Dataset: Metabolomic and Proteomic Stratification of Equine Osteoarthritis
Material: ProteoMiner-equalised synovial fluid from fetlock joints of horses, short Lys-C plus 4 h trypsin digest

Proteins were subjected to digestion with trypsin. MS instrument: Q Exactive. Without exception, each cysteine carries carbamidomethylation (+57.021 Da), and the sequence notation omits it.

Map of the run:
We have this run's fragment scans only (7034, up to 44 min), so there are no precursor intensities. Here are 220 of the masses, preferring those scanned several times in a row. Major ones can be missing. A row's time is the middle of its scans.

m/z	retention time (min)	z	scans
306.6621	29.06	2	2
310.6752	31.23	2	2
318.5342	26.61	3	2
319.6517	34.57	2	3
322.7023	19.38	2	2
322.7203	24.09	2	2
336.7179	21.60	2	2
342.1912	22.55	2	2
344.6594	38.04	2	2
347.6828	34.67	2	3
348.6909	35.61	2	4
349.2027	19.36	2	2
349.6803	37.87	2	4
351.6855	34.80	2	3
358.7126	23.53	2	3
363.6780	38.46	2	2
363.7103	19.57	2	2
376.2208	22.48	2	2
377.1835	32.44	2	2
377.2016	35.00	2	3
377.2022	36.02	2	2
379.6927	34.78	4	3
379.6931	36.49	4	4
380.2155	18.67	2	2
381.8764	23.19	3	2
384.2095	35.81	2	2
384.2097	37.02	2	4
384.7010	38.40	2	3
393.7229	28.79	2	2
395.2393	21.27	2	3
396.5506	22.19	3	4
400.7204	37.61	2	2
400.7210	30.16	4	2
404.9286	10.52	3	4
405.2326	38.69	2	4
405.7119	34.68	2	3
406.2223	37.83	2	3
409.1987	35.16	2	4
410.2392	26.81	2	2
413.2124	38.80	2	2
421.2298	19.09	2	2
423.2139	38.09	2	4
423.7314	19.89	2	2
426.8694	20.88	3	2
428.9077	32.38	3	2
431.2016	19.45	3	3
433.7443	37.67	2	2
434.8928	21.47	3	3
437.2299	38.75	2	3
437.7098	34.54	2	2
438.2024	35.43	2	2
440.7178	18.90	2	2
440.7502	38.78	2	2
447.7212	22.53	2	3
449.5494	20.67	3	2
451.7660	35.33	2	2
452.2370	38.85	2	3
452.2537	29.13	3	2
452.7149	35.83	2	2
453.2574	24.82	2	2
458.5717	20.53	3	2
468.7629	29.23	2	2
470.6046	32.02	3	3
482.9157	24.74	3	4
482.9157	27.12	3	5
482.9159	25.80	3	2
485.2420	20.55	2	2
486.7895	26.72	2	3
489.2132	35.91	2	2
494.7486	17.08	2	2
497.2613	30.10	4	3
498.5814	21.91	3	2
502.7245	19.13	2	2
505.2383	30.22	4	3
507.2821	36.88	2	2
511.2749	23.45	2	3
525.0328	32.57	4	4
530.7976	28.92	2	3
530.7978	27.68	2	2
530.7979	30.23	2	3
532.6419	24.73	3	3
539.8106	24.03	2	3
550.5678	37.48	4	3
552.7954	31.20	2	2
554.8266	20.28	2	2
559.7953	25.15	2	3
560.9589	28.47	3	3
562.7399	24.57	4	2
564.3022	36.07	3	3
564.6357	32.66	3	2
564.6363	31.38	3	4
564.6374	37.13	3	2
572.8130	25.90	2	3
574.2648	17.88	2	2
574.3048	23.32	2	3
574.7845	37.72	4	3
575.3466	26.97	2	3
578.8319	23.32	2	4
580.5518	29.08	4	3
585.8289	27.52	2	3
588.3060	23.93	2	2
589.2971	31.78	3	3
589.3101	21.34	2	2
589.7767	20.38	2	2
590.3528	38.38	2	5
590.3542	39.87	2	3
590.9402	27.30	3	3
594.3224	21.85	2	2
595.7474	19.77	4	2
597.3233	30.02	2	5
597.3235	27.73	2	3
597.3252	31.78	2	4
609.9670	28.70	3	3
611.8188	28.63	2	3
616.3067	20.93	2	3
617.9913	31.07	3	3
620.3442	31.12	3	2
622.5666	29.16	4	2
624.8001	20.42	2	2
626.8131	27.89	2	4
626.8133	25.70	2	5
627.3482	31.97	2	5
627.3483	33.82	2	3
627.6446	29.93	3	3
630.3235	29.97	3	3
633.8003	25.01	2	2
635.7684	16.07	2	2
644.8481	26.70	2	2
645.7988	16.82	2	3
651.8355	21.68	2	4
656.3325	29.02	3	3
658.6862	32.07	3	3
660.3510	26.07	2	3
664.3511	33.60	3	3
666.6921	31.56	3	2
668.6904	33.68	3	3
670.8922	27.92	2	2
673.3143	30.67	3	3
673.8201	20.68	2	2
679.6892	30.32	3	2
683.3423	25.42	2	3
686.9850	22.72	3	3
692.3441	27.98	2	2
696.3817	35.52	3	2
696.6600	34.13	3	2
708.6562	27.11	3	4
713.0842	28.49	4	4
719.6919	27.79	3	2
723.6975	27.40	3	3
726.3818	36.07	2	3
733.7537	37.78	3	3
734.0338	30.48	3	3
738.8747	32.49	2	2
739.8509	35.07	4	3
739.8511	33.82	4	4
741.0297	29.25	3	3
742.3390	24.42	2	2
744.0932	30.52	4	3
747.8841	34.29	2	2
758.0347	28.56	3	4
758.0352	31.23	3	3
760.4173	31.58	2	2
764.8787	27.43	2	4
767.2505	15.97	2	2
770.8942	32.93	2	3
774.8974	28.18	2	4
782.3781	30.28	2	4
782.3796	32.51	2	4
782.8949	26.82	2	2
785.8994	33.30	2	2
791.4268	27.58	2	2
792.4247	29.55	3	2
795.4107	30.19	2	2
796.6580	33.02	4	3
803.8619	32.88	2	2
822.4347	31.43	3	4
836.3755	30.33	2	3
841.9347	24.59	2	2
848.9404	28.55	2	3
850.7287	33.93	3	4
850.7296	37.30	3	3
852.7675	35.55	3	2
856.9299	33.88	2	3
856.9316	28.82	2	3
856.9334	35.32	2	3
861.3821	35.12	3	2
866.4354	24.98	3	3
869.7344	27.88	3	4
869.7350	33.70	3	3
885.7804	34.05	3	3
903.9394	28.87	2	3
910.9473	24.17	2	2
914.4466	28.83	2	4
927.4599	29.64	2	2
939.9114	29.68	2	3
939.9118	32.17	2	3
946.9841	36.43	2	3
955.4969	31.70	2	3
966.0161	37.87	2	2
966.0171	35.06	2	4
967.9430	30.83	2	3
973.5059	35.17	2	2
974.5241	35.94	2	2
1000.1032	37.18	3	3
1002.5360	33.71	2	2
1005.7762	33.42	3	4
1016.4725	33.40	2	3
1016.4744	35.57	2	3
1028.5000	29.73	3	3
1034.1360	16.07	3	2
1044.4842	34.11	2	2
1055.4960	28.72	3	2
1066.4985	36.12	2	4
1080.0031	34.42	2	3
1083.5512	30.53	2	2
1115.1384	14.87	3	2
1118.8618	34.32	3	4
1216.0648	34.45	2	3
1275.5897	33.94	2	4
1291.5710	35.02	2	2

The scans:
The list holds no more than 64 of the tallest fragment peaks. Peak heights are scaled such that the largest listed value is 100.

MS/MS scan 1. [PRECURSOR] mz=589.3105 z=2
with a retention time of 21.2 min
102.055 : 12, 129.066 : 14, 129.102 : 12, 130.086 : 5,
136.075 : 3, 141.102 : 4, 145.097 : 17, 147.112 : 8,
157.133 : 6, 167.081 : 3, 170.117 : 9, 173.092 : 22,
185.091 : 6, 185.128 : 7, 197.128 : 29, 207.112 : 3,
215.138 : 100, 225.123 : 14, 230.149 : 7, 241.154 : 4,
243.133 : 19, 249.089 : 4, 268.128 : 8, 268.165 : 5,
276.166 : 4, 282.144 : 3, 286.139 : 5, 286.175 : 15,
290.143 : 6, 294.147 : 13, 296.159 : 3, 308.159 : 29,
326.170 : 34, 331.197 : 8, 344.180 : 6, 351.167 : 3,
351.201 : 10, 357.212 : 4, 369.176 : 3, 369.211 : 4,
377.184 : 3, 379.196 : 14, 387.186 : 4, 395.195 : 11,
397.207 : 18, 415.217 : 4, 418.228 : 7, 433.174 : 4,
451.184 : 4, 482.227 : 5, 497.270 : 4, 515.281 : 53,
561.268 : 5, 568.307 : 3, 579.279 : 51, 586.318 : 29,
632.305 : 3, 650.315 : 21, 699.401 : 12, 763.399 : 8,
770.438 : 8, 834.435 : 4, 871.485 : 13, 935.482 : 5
Annotated peaks:
215.138  a2
515.281  y5-CH4SO
579.279  y5
326.170  b3-H2O
586.318  y6-CH4SO
173.092  internal TA
650.315  y6
243.133  b2
397.207  b4-H2O
145.097  internal TA-CO
286.175  internal ITA
225.123  b2-H2O
294.147  y2
871.485  y9-CH4SO
102.055  a1
699.401  y7-CH4SO
129.102  y1-H2O
395.195  y3
331.197  y3-CH4SO
268.128  internal PST-H2O
770.438  y8-CH4SO
763.399  y7
147.112  y1
418.228  y4-CH4SO
185.128  internal AL
230.149  y2-CH4SO
157.133  internal AL-CO
185.091  internal PS
290.143  y5 2+
344.180  b3
561.268  y5-H2O
935.482  y9
482.227  y4
268.165  internal ITA-H2O
130.086  y1-NH3
286.139  internal PST
369.211  internal LAPS
433.174  internal PSTM(ox)
415.217  b4
834.435  y8
357.212  internal TALA
249.089  internal TM(ox)
377.184  y3-H2O
632.305  y6-H2O
167.081  internal PS-H2O
Potential peptides:
- EITALAPSTM(ox)K (0.99)
From: Actin, cytoplasmic 1 (ACTB, P60708)

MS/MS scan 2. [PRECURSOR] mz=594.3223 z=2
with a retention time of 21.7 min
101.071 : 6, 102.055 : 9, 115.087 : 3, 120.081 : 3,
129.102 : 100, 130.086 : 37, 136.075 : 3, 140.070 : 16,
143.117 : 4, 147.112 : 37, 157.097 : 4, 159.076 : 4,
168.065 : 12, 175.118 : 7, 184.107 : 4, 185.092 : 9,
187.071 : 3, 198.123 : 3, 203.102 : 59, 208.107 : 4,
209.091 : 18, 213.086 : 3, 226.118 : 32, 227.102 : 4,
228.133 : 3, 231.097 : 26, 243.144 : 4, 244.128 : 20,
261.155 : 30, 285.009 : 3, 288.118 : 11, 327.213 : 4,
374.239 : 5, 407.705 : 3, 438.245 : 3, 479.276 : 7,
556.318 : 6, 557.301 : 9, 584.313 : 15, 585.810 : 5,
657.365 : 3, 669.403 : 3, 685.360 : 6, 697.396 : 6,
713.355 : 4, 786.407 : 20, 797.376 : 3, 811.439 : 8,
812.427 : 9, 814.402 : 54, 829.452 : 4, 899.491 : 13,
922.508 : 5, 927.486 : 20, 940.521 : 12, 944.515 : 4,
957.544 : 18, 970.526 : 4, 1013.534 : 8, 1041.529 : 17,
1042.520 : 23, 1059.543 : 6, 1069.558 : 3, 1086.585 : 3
Annotated peaks:
129.102  y1-H2O
814.402  b7
130.086  y1-NH3
147.112  y1
226.118  b2-H2O
261.155  y2
1042.520  y9-NH3
927.486  b8
244.128  b2
786.407  a7
1041.529  b9
899.491  a8
102.055  imm E
1013.534  a9
1059.543  y9
101.071  imm Q
374.239  y3
585.810  parent-NH3 2+
243.144  y2-H2O
944.515  y8
227.102  b2-NH3
797.376  b7-NH3
407.705  b7 2+
228.133  internal IN
Potential peptides:
- KDNKQEAINK (0.99)
From: Beta-defensin (A0A3Q2HBB8)

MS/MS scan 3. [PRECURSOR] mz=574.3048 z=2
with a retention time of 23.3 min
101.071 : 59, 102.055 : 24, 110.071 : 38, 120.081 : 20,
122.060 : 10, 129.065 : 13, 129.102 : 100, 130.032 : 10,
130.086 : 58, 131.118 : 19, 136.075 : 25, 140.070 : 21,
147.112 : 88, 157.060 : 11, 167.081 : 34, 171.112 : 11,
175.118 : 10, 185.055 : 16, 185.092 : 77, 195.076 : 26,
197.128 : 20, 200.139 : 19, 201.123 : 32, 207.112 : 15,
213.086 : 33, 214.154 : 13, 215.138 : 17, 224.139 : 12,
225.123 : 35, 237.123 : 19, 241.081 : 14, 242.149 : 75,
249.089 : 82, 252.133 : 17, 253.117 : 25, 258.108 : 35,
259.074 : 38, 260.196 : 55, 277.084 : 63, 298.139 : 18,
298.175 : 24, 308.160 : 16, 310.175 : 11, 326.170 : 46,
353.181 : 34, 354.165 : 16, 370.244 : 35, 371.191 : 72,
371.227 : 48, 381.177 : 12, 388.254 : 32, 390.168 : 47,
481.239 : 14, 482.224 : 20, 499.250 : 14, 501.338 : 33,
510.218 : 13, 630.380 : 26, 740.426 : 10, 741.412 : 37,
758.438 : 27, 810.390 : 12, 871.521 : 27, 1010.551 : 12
Annotated peaks:
129.102  y1-H2O
147.112  y1
249.089  a2
371.191  internal ELQ
277.084  b2
101.071  imm Q
130.086  y1-NH3
260.196  y2
371.227  y3-NH3
390.168  b3
326.170  b3-CH4SO
259.074  b2-H2O
741.412  y6-NH3
370.244  y3-H2O
353.181  internal ELQ-H2O
501.338  y4
213.086  b2-CH4SO
388.254  y3
758.438  y6
871.521  y7
630.380  y5
102.055  imm E
499.250  internal QEIQ
740.426  y6-H2O
Potential peptides:
- M(ox)ELQEIQLK (0.50)
- M(ox)EIQEIQLK (0.50)
The I/L forms fit the peaks equally well.
From: Nucleoporin 210 like (TPM3, F6ZTR4)

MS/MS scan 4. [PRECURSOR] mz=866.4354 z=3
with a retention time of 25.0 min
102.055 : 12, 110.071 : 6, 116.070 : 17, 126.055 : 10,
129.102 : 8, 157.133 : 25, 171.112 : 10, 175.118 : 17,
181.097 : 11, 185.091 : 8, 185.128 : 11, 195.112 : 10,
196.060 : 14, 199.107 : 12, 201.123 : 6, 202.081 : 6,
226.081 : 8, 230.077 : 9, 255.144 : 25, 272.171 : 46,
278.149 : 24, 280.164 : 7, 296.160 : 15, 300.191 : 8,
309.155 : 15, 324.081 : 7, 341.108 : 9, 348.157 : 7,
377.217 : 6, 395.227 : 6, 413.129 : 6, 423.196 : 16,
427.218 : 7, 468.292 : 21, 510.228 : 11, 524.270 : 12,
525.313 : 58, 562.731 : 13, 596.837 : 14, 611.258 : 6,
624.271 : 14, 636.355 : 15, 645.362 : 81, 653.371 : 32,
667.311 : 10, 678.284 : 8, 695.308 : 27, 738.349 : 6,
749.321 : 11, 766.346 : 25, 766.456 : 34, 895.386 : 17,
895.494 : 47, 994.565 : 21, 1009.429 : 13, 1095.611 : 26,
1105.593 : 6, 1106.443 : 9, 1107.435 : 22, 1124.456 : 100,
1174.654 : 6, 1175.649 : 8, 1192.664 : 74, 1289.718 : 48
Annotated peaks:
645.362  y12 2+
1192.664  y11
525.313  y5
1289.718  y12
895.494  y8
272.171  y2
766.456  y7
653.371  y6
1095.611  y10
157.133  a2
255.144  y2-NH3
278.149  internal PPT-H2O
468.292  y4
994.565  y9
175.118  y1
423.196  internal PPNN
296.160  internal PPT
309.155  internal PPN
624.271  internal PPNNSN
596.837  y11 2+
102.055  imm E
524.270  internal PPTVE
199.107  internal PT
510.228  internal PPNNS
185.128  b2
181.097  internal PT-H2O
171.112  internal PT-CO
195.112  internal PP
230.077  internal ND
1175.649  y11-H2O 13C
427.218  internal PTVE
201.123  internal TV
202.081  internal NS
1174.654  y11-H2O
395.227  internal PPTV
Potential peptides:
- AIPPNNSNAAENDPPTVELQGPVPR (0.99)
From: Coagulation factor XIII A chain (F13A1, F6UZI2)

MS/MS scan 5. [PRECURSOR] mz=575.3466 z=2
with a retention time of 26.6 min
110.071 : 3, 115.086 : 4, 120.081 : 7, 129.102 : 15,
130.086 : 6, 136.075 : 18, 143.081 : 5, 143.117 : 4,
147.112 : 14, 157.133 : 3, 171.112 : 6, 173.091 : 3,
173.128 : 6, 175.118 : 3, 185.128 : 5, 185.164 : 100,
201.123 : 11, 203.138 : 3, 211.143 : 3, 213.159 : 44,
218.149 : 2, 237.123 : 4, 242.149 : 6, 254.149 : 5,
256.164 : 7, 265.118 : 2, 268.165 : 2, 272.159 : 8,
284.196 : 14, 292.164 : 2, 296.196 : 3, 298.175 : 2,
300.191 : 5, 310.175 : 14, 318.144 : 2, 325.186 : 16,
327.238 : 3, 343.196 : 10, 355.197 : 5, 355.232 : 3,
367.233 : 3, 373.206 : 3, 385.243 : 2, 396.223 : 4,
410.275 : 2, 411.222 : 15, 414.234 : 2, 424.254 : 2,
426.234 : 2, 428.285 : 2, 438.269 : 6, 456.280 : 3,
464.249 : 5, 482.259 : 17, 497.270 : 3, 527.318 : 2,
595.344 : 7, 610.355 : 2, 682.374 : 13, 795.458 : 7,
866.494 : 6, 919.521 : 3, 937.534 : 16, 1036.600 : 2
Annotated peaks:
185.164  a2
213.159  b2
136.075  imm Y
482.259  y4
937.534  y9
411.222  y3
129.102  y1-H2O
284.196  b3
147.112  y1
310.175  y2
682.374  y6
201.123  internal LS
343.196  internal AALS
272.159  internal ALS
256.164  internal AAL
795.458  y7
595.344  y5
242.149  internal VAA
171.112  internal VA
130.086  y1-NH3
866.494  y8
173.128  internal LS-CO
254.149  internal ALS-H2O
143.081  internal AA
464.249  y4-H2O
185.128  internal AL
237.123  internal TY-CO
143.117  internal VA-CO
115.086  internal AA-CO
157.133  internal AL-CO
173.091  internal AT
355.232  b4
373.206  internal SIAT
327.238  a4
919.521  y9-H2O
1036.600  y10
265.118  internal TY
292.164  y2-H2O
298.175  y5 2+
385.243  internal ALSI
Potential peptides:
- IVAALSIATYK (0.99)
From: SMB domain-containing protein (F6VTD3)

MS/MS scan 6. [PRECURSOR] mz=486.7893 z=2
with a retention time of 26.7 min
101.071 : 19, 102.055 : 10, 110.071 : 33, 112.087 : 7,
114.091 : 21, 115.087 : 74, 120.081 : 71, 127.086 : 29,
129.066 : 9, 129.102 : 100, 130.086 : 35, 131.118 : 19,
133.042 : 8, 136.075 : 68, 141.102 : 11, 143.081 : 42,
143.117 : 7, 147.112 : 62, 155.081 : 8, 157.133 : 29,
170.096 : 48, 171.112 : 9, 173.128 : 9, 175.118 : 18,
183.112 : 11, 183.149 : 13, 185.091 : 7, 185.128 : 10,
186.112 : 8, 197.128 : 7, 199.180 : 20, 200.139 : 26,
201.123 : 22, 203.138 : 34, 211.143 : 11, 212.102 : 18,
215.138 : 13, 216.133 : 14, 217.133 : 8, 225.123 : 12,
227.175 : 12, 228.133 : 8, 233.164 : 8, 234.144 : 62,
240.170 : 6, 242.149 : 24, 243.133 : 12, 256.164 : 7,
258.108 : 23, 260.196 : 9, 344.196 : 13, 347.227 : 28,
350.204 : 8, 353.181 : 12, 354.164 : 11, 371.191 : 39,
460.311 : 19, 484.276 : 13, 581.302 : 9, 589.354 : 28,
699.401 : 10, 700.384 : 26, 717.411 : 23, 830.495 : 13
Annotated peaks:
129.102  y1-H2O
115.087  a2
147.112  y1
234.144  y2
143.081  b2
371.191  internal LQE
130.086  y1-NH3
589.354  y5
347.227  y3
700.384  y6-NH3
717.411  y6
460.311  y4
101.071  imm Q
216.133  y2-H2O
830.495  y7
484.276  internal LQEL
353.181  internal LQE-H2O
102.055  imm E
699.401  y6-H2O
350.204  y6-H2O 2+
256.164  b3
Potential peptides:
- AALQELLSK (0.99)
From: Small ribosomal subunit protein eS25 (RPS25, A0A9L0SZT2)

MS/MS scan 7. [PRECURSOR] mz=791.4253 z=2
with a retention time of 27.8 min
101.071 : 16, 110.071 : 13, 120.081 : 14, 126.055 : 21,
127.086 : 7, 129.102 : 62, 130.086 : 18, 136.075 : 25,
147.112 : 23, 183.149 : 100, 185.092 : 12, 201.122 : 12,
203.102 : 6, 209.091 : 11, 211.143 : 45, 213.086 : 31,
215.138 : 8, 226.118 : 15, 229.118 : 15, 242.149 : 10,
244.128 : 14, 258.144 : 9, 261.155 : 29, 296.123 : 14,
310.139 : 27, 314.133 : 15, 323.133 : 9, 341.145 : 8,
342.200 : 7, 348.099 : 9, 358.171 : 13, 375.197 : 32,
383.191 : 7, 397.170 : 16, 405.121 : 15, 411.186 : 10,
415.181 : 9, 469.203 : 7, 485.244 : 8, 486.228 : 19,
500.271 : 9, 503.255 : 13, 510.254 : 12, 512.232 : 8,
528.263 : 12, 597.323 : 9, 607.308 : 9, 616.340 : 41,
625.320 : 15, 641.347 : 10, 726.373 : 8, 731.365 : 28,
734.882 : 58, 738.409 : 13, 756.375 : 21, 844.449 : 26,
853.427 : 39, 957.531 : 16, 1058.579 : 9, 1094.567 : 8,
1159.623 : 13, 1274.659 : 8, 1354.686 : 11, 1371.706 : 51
Annotated peaks:
183.149  a2
129.102  y1-H2O
734.882  y13 2+
1371.706  y12
211.143  b2
616.340  y5
375.197  y3
213.086  internal PD
261.155  y2
731.365  y6
310.139  internal PPD
844.449  y7
147.112  y1
486.228  y4-NH3
130.086  y1-NH3
101.071  imm Q
957.531  y8
229.118  internal LD
314.133  internal PDT
625.320  b6
296.123  internal PDT-H2O
244.128  y2-NH3
358.171  y3-NH3
1159.623  y10
503.255  y4
185.092  internal PD-CO
528.263  internal PDTTL
201.122  internal LD-CO
1354.686  y12-NH3
641.347  internal PDTTLL
242.149  internal LQ
411.186  internal PPDT
597.323  a6
415.181  internal PDTT
1058.579  y9
607.308  b6-H2O
726.373  y13-NH3 2+
485.244  y4-H2O
1274.659  y11
512.232  internal PPDTT
215.138  internal TL
342.200  internal LLD
203.102  internal TT
Potential peptides:
- LPPDTTLLDLQNNK (0.99)
From: Decorin (DCN, O46542)

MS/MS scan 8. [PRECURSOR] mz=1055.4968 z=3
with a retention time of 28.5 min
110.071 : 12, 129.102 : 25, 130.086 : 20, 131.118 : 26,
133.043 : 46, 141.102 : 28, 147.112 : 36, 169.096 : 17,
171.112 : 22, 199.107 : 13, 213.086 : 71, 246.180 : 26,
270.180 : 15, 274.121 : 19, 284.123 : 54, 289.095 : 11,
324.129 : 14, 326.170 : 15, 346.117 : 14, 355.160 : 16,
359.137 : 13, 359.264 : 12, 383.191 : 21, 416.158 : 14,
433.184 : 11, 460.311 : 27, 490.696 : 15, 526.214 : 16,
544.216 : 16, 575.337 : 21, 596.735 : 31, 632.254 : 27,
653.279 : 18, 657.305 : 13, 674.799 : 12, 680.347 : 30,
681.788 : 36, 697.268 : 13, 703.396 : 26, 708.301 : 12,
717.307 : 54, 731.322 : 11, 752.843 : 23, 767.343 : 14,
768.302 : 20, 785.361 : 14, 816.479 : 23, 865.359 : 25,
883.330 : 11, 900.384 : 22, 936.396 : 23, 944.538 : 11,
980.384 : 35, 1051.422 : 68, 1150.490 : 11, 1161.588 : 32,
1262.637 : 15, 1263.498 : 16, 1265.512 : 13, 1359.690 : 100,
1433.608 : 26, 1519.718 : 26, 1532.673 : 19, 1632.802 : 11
Annotated peaks:
1359.690  y12
213.086  internal PD
1051.422  b11
717.307  b15 2+
284.123  b3
133.043  imm C(cam)
147.112  y1
1161.588  y10
680.347  y12 2+
141.102  a2
460.311  y4
632.254  b13 2+
1433.608  b15
246.180  y2
1519.718  y13
703.396  y6
865.359  b9
129.102  y1-H2O
936.396  b10
816.479  y7
171.112  internal LG
575.337  y5
383.191  internal PDLG
130.086  y1-NH3
1532.673  b16
274.121  internal LC
169.096  b2
355.160  b4
1263.498  b13
526.214  b11 2+
544.216  internal PTGCQ
270.180  internal LGV
1262.637  y11
326.170  internal PDL
416.158  internal CPTG
324.129  internal HAD
346.117  internal GCQ
199.107  internal PT
359.137  internal CPT
110.071  imm H
708.301  b15-H2O 2+
359.264  y3
433.184  b9 2+
944.538  y8
1632.802  y14
289.095  internal CQ
Potential peptides:
- APDAGGCVHADPDLGVLCPTGCQLQDTLVK (0.99)
From: Fibrinogen beta chain (FGB, F6PH38)

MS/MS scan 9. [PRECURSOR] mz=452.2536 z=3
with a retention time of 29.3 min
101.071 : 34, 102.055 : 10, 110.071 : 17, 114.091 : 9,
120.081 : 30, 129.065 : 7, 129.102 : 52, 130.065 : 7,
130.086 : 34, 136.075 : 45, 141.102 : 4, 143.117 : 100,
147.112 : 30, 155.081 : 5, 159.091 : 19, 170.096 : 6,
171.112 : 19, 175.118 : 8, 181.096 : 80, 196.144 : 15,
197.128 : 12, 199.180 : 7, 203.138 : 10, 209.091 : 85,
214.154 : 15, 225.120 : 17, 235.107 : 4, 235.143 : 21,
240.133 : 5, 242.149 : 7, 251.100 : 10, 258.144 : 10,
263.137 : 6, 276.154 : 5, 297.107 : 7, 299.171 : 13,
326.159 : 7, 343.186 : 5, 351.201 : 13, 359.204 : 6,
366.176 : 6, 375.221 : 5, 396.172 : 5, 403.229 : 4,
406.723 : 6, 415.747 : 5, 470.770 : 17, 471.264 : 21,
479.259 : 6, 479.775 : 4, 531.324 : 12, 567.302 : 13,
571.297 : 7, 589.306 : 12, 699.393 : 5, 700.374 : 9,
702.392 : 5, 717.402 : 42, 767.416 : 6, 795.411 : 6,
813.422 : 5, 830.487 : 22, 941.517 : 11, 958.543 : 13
Annotated peaks:
209.091  b2-H2O
129.102  y1-H2O
717.402  y5
130.086  y1-NH3
101.071  imm Q
147.112  y1
830.487  y6
471.264  y7-NH3 2+
159.091  imm W
470.770  y7-H2O 2+
299.171  internal GLQ
958.543  y7
531.324  y4
941.517  y7-NH3
102.055  a1
258.144  y2-H2O
700.374  y5-NH3
571.297  internal WRVE
359.204  y5 2+
415.747  y6 2+
375.221  y3
699.393  y5-H2O
276.154  y2
479.775  y7 2+
Potential peptides:
- EPGLQIWRVEK (0.99)
From: Gelsolin (GSN, Q28372)

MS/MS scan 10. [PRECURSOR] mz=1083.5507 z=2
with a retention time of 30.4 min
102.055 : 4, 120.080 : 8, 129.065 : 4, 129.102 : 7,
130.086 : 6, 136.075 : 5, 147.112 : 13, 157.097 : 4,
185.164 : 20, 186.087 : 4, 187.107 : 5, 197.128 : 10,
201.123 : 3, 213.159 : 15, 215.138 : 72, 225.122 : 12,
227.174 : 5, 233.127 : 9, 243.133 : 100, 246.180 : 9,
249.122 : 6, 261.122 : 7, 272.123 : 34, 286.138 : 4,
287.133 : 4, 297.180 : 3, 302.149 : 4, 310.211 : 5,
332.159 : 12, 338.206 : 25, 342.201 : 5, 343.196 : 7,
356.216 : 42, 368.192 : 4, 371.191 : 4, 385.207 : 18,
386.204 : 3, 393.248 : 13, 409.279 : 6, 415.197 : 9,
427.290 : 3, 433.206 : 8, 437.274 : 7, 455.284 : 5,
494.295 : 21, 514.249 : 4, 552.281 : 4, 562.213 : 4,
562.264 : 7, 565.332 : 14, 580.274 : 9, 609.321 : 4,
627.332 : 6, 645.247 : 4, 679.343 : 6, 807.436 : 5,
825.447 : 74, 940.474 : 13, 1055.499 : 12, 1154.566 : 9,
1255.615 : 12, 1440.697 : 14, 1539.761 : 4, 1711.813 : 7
Annotated peaks:
243.133  b2
825.447  y7
215.138  a2
356.216  b3
272.123  internal VGD
338.206  b3-H2O
494.295  y4
185.164  internal LV-CO
385.207  internal LVGD
213.159  internal LV
1440.697  y13
565.332  y5
147.112  y1
940.474  y8
393.248  y3
1255.615  y11
225.122  b2-H2O
332.159  internal PYA
1055.499  y9
1154.566  y10
233.127  internal PY-CO
580.274  internal PYATF
246.180  y2
433.206  internal PYAT
120.080  imm F
437.274  b4-H2O
1711.813  y16
129.102  y1-H2O
261.122  internal PY
679.343  internal PYATFV
249.122  internal TF
130.086  y1-NH3
627.332  b6
227.174  internal IL
807.436  y7-H2O
455.284  b4
136.075  imm Y
186.087  internal GQ
102.055  a1
157.097  internal VG
287.133  internal GQT
1539.761  y14
371.191  internal VGDV
609.321  b6-H2O
427.290  a4
386.204  internal VGQT
201.123  internal TV
Potential peptides:
- EILVGDVGQTVDDPYATFVK (0.99)
From: Cofilin 1 (CFL1, F7DXG8)

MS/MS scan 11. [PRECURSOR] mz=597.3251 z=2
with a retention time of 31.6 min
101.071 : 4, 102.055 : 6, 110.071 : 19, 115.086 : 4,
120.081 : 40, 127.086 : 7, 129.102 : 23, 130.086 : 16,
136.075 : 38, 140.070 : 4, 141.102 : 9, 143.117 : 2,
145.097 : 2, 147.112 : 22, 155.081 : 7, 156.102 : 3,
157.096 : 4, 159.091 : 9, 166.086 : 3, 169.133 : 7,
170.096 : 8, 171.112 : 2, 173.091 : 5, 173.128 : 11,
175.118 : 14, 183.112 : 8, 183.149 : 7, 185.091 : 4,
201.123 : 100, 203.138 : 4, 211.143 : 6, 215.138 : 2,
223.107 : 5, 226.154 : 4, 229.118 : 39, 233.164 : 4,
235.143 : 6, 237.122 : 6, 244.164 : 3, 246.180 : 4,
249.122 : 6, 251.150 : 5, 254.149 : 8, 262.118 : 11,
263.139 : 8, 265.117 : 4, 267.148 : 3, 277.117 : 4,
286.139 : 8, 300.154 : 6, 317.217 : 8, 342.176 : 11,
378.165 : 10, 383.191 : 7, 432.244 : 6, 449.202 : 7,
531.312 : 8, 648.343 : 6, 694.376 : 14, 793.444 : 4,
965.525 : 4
Annotated peaks:
201.123  a2
229.118  b2
136.075  imm Y
129.102  y1-H2O
147.112  y1
130.086  y1-NH3
694.376  y6
378.165  internal YVD
263.139  internal VY
531.312  y5
286.139  internal VDA
317.217  y3
449.202  internal YVDA
155.081  internal AT-H2O
383.191  b4-H2O
432.244  y4
300.154  b3
235.143  internal VY-CO
173.091  internal AT
793.444  y7
246.180  y2
965.525  y9
143.117  internal AV-CO
145.097  internal AT-CO
171.112  internal AV
Potential peptides:
- DLATVYVDAVK (0.99)
From: Apolipoprotein A-I (APOA1, A0A9L0RR06)

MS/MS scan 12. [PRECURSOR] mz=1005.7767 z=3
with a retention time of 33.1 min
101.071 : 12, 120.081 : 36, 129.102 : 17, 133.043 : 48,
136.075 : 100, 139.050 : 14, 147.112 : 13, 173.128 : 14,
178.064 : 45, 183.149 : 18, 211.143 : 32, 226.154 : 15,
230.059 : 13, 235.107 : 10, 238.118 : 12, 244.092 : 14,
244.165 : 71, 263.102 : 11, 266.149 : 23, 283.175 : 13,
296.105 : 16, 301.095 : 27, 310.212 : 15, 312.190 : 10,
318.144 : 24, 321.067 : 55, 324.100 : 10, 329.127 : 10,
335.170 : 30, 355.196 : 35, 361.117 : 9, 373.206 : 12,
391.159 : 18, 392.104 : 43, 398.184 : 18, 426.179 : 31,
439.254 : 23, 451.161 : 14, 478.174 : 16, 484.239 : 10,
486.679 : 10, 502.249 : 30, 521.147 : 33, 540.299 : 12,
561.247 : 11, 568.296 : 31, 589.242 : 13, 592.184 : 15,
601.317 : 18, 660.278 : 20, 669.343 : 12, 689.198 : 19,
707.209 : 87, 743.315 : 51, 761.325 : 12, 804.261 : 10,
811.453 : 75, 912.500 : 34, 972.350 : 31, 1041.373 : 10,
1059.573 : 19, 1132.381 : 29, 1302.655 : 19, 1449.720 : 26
Annotated peaks:
136.075  imm Y
707.209  b6
811.453  y7
244.165  y2
321.067  b2
133.043  a1
392.104  b3
120.081  imm F
355.196  y3-H2O
912.500  y8
521.147  b4
211.143  internal PL
568.296  internal PLVEE
426.179  internal PPAC
972.350  b9
502.249  y4
1132.381  b10
1449.720  y12
439.254  internal PLVE
266.149  internal PPA
660.278  internal PPACYA
1302.655  y11
689.198  b6-H2O
1059.573  y9
183.149  internal PL-CO
601.317  y5
391.159  internal FDQ
129.102  y1-H2O
296.105  internal CY-CO
226.154  y2-H2O
310.212  internal PLV
592.184  b5
244.092  internal DQ
589.242  internal PPACY
147.112  y1
373.206  y3
101.071  imm Q
263.102  internal FD
484.239  y4-H2O
324.100  internal CY
329.127  internal PAC
804.261  b7
312.190  internal TPL
235.107  internal YA
361.117  internal CAE
Potential peptides:
- CCAEADPPACYATVFDQFTPLVEEPK (0.99)
From: a variant or close relative of Albumin (ALB, P35747)

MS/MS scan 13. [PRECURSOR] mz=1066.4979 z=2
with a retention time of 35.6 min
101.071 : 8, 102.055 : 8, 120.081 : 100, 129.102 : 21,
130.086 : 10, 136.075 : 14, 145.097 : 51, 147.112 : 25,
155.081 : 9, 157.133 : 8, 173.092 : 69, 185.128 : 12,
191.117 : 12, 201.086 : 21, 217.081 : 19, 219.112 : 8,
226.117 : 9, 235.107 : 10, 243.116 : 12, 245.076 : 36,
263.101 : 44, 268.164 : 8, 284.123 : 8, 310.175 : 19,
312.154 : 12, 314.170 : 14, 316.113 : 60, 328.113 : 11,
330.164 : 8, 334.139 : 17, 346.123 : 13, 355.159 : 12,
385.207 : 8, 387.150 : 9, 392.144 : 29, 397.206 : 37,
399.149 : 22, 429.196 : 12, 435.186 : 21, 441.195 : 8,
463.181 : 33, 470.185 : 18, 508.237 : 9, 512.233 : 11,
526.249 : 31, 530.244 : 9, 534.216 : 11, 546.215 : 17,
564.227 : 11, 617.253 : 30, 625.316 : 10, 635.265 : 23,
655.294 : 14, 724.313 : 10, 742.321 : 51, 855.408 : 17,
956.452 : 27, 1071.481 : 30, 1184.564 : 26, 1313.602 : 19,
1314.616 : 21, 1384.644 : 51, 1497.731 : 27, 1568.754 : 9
Annotated peaks:
120.081  imm F
173.092  b2
316.113  internal DEA
1384.644  y12
742.321  y6
145.097  a2
263.101  internal FD
397.206  y3
245.076  internal DE
463.181  internal AFDE
526.249  y4
617.253  b6-H2O
1071.481  y9
392.144  internal FDE
1497.731  y13
956.452  y8
1184.564  y10
147.112  y1
635.265  b6
435.186  b4
1314.616  y11 13C
201.086  internal EA
129.102  y1-H2O
310.175  y2
1313.602  y11
217.081  internal DT
546.215  b5-H2O
334.139  internal AFD
855.408  y7
655.294  y5
314.170  internal EAI
136.075  imm Y
346.123  internal SEE
312.154  internal LDT-H2O
191.117  internal AF-CO
429.196  internal DEAI
185.128  internal AI
564.227  b5
328.113  internal SEE-H2O
724.313  y6-H2O
130.086  y1-NH3
235.107  internal FD-CO
155.081  b2-H2O
508.237  y4-H2O
1568.754  y14
219.112  internal AF
330.164  internal LDT
157.133  internal AI-CO
385.207  internal EAIA
102.055  imm E
Potential peptides:
- TAFDEAIAELDTLSEESYK (0.99)
From: Tyrosine 3-monooxygenase/tryptophan 5-monooxygenase activation protein zeta (YWHAZ, A0A9L0SRR1)

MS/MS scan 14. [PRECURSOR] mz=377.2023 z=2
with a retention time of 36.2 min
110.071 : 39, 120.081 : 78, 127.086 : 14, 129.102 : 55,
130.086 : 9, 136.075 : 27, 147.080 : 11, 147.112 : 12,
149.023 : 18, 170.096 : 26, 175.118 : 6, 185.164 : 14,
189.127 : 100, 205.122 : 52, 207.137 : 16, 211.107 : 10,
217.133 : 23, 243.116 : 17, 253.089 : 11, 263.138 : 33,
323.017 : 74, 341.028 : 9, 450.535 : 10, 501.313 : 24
Annotated peaks:
110.071  imm H
501.313  y5
253.089  b2
175.118  y1
Potential peptides:
- DHGLVGR (0.80)
From: Interferon regulatory factor 2 binding protein 1 (IRF2BP1, A0A3Q2HPG0), if the peptide is right

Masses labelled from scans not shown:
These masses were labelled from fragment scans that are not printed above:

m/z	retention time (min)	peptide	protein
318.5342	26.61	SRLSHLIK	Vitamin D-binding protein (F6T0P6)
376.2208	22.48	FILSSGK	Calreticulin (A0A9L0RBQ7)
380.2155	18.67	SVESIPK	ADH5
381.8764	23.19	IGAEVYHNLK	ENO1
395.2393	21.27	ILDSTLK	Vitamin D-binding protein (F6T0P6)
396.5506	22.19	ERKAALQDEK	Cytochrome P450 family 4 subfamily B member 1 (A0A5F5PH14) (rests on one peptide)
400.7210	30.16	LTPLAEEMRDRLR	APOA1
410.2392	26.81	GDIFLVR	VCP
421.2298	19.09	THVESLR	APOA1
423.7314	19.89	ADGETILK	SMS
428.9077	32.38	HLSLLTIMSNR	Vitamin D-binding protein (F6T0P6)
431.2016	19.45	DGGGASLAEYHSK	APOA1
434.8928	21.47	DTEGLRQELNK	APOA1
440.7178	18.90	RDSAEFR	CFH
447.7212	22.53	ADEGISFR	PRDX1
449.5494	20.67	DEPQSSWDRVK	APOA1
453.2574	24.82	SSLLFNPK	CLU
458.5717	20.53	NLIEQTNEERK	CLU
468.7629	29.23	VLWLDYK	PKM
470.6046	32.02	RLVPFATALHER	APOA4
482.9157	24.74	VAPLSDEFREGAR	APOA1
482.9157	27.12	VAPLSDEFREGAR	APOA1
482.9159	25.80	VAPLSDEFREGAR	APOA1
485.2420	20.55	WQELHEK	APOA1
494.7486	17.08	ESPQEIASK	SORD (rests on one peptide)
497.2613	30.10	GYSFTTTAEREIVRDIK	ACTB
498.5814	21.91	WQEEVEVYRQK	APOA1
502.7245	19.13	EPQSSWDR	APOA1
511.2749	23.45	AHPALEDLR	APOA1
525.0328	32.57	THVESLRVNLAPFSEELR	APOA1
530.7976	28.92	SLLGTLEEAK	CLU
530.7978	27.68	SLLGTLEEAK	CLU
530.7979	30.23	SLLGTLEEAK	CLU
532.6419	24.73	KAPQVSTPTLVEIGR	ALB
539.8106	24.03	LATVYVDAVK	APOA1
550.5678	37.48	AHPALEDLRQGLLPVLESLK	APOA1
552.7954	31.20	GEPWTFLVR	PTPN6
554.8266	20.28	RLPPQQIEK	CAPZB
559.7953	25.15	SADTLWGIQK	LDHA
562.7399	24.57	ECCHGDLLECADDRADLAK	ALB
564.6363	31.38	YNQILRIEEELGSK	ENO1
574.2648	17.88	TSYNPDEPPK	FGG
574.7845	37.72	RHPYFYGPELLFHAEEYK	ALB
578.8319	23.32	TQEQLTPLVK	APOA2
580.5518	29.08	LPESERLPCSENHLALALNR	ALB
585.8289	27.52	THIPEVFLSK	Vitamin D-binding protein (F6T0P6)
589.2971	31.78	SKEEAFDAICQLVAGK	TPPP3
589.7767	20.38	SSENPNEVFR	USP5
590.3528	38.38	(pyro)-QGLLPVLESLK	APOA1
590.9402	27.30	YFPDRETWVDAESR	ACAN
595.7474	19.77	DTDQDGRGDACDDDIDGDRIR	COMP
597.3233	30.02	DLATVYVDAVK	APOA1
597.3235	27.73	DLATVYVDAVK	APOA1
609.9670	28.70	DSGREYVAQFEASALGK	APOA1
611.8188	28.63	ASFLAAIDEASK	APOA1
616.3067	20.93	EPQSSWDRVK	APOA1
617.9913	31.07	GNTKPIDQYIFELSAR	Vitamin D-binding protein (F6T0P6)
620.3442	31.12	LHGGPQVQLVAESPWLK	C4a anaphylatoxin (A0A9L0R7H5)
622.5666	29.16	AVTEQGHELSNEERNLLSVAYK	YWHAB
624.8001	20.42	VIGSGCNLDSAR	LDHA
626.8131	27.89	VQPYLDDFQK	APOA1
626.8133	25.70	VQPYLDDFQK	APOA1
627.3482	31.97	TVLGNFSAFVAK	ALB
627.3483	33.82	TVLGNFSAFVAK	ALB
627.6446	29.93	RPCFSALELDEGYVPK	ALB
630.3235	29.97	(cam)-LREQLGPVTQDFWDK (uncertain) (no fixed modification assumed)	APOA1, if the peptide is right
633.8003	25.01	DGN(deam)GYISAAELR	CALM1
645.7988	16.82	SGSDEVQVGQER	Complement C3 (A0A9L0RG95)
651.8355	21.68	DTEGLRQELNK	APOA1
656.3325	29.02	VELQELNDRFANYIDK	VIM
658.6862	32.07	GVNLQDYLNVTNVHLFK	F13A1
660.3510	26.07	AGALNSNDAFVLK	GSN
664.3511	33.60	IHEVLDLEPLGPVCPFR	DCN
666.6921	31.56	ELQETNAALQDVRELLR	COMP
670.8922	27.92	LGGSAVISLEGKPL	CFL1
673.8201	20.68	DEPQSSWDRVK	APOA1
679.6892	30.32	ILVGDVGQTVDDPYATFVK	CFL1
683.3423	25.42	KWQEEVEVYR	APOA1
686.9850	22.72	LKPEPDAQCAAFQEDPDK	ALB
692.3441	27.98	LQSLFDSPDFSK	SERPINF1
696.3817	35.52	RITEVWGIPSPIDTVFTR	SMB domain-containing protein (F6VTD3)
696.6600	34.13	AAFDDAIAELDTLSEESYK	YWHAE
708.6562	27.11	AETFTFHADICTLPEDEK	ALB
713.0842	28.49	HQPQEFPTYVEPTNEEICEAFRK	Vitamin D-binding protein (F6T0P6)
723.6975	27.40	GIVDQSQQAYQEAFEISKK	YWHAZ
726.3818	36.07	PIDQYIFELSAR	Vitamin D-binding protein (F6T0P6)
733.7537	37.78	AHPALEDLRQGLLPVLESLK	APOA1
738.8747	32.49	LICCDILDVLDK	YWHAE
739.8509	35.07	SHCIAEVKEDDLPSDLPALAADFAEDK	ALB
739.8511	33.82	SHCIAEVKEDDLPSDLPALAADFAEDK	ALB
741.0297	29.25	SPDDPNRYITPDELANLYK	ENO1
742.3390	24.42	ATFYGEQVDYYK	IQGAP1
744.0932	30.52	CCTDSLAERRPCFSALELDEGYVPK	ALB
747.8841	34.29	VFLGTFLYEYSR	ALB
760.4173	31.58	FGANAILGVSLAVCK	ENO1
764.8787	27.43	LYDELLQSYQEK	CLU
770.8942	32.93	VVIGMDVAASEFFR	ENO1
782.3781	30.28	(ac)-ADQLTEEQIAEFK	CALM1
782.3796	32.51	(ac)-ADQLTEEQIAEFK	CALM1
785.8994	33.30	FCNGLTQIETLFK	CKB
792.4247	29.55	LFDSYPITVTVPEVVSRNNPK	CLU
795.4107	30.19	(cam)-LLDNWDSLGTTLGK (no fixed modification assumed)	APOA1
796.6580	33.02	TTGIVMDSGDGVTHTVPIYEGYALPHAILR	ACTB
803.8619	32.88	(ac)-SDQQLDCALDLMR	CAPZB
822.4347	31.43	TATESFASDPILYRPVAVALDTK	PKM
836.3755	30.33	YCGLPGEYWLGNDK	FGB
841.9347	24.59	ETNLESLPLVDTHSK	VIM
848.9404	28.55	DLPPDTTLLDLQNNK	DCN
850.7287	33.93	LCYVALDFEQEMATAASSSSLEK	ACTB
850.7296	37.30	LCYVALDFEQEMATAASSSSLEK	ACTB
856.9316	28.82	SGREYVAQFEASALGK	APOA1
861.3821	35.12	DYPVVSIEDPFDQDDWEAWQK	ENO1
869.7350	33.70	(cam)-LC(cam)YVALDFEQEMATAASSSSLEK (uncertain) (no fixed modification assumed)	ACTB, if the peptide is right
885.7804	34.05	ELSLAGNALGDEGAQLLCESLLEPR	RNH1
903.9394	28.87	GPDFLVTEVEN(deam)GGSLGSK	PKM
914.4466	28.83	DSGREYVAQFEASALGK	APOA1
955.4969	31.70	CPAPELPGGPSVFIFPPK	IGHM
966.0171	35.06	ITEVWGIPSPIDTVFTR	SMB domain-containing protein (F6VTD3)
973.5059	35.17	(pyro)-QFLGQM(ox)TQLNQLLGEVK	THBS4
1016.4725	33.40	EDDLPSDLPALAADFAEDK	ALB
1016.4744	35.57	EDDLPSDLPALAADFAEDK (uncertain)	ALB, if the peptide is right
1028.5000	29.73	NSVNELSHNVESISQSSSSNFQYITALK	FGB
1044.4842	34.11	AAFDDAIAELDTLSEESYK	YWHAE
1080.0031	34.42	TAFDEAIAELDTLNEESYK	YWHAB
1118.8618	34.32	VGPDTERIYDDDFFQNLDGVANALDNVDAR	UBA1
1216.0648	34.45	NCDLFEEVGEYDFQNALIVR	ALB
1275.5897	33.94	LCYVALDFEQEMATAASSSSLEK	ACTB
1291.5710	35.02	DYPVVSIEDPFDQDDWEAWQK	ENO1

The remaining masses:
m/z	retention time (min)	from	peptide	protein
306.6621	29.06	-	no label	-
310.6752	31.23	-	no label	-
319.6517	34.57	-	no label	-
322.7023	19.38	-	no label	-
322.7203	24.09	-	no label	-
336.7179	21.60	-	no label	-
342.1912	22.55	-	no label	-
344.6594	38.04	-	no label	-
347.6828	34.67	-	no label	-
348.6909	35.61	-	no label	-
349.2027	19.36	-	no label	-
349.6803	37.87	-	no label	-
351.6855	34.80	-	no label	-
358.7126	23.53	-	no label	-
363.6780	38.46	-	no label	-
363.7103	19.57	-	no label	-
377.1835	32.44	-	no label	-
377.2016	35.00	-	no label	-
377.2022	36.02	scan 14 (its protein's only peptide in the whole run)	DHGLVGR (uncertain)	IRF2BP1, if the peptide is right (rests on one peptide)
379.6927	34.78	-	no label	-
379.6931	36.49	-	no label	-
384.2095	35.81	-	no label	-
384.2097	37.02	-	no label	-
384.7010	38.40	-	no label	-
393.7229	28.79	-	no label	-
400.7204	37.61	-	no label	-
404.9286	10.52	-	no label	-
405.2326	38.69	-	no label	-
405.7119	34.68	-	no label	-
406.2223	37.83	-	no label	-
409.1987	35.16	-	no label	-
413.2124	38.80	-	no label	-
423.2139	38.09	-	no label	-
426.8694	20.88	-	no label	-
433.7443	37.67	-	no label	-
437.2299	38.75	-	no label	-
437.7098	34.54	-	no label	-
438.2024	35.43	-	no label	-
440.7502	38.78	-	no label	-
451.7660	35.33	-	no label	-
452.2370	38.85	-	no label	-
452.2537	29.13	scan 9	EPGLQIWRVEK	GSN
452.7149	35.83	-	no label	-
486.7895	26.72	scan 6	AALQELLSK	RPS25
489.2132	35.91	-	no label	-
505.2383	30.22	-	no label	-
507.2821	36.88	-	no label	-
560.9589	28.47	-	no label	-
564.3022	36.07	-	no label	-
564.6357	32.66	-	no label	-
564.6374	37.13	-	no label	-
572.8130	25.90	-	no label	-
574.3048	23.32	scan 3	M(ox)ELQEIQLK (I or L uncertain)	TPM3
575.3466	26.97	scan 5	IVAALSIATYK	SMB domain-containing protein (F6VTD3)
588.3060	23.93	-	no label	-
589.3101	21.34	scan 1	EITALAPSTM(ox)K	ACTB
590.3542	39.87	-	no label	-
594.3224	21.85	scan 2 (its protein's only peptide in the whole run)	KDNKQEAINK	Beta-defensin (A0A3Q2HBB8) (rests on one peptide)
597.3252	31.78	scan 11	DLATVYVDAVK	APOA1
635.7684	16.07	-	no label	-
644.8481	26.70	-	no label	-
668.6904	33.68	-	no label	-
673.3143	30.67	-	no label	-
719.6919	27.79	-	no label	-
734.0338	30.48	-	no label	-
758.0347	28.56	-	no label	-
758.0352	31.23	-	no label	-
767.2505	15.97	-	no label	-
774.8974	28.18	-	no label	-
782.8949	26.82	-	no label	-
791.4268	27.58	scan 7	LPPDTTLLDLQNNK	DCN
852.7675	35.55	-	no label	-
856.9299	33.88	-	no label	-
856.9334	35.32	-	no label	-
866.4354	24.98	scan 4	AIPPNNSNAAENDPPTVELQGPVPR	F13A1
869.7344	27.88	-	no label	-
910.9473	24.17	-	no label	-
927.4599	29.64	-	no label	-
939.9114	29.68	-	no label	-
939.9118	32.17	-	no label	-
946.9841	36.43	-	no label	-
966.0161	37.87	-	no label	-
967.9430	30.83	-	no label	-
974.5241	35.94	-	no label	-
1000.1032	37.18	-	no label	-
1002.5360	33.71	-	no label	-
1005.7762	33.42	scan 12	CCAEADPPACYATVFDQFTPLVEEPK	a variant or close relative of ALB
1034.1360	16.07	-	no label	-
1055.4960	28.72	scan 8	APDAGGCVHADPDLGVLCPTGCQLQDTLVK	FGB
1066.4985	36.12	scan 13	TAFDEAIAELDTLSEESYK	YWHAZ
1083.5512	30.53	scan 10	EILVGDVGQTVDDPYATFVK	CFL1
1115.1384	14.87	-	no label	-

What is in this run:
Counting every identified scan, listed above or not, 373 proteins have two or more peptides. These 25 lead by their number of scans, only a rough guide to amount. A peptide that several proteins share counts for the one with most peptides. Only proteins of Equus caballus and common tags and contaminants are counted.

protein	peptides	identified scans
Apolipoprotein A-I (APOA1, A0A9L0RR06)	42	277
Actin, cytoplasmic 1 (ACTB, P60708)	32	147
Albumin (ALB, P35747)	52	143
Vitamin D-binding protein (GC, F6T0P6)	32	89
Talin 1 (TLN1, A0A9L0T6A2)	70	86
Thrombospondin-4 (THBS4, F7E0P3)	48	82
Clusterin (CLU, Q29482)	16	65
phosphopyruvate hydratase (ENO1, A0A3Q2IEM4)	27	61
C4a anaphylatoxin (LOC100059239, A0A9L0R7H5)	46	59
Gelsolin (GSN, Q28372)	27	48
Vimentin (VIM, F7B5C4)	29	46
Fibrinogen gamma chain (FGG, F6W2Y1)	26	45
10-formyltetrahydrofolate dehydrogenase (ALDH1L1, H9H007)	37	43
Aggrecan core protein (ACAN, F7C3C6)	28	40
Filamin A (FLNA, F7BH02)	36	39
Complement C3 (C3, A0A9L0RG95)	36	39
Apolipoprotein A-IV (APOA4, A0A5F5PEE6)	27	39
Cartilage oligomeric matrix protein (COMP, F6U3D3)	25	38
Ras GTPase-activating-like protein IQGAP1 (IQGAP1, A0A3Q2HXB2)	35	37
Fibronectin (FN1, Q28377)	33	37
Decorin (DCN, O46542)	16	37
F-actin cross-linking protein (ACTN4, A0A3Q2I5S8)	30	35
Fibrinogen alpha chain (FGA, A0A3Q2HTG2)	23	32
Pyruvate kinase (PKM, A0A3Q2I196)	21	32
Fibrinogen beta chain (FGB, F6PH38)	21	32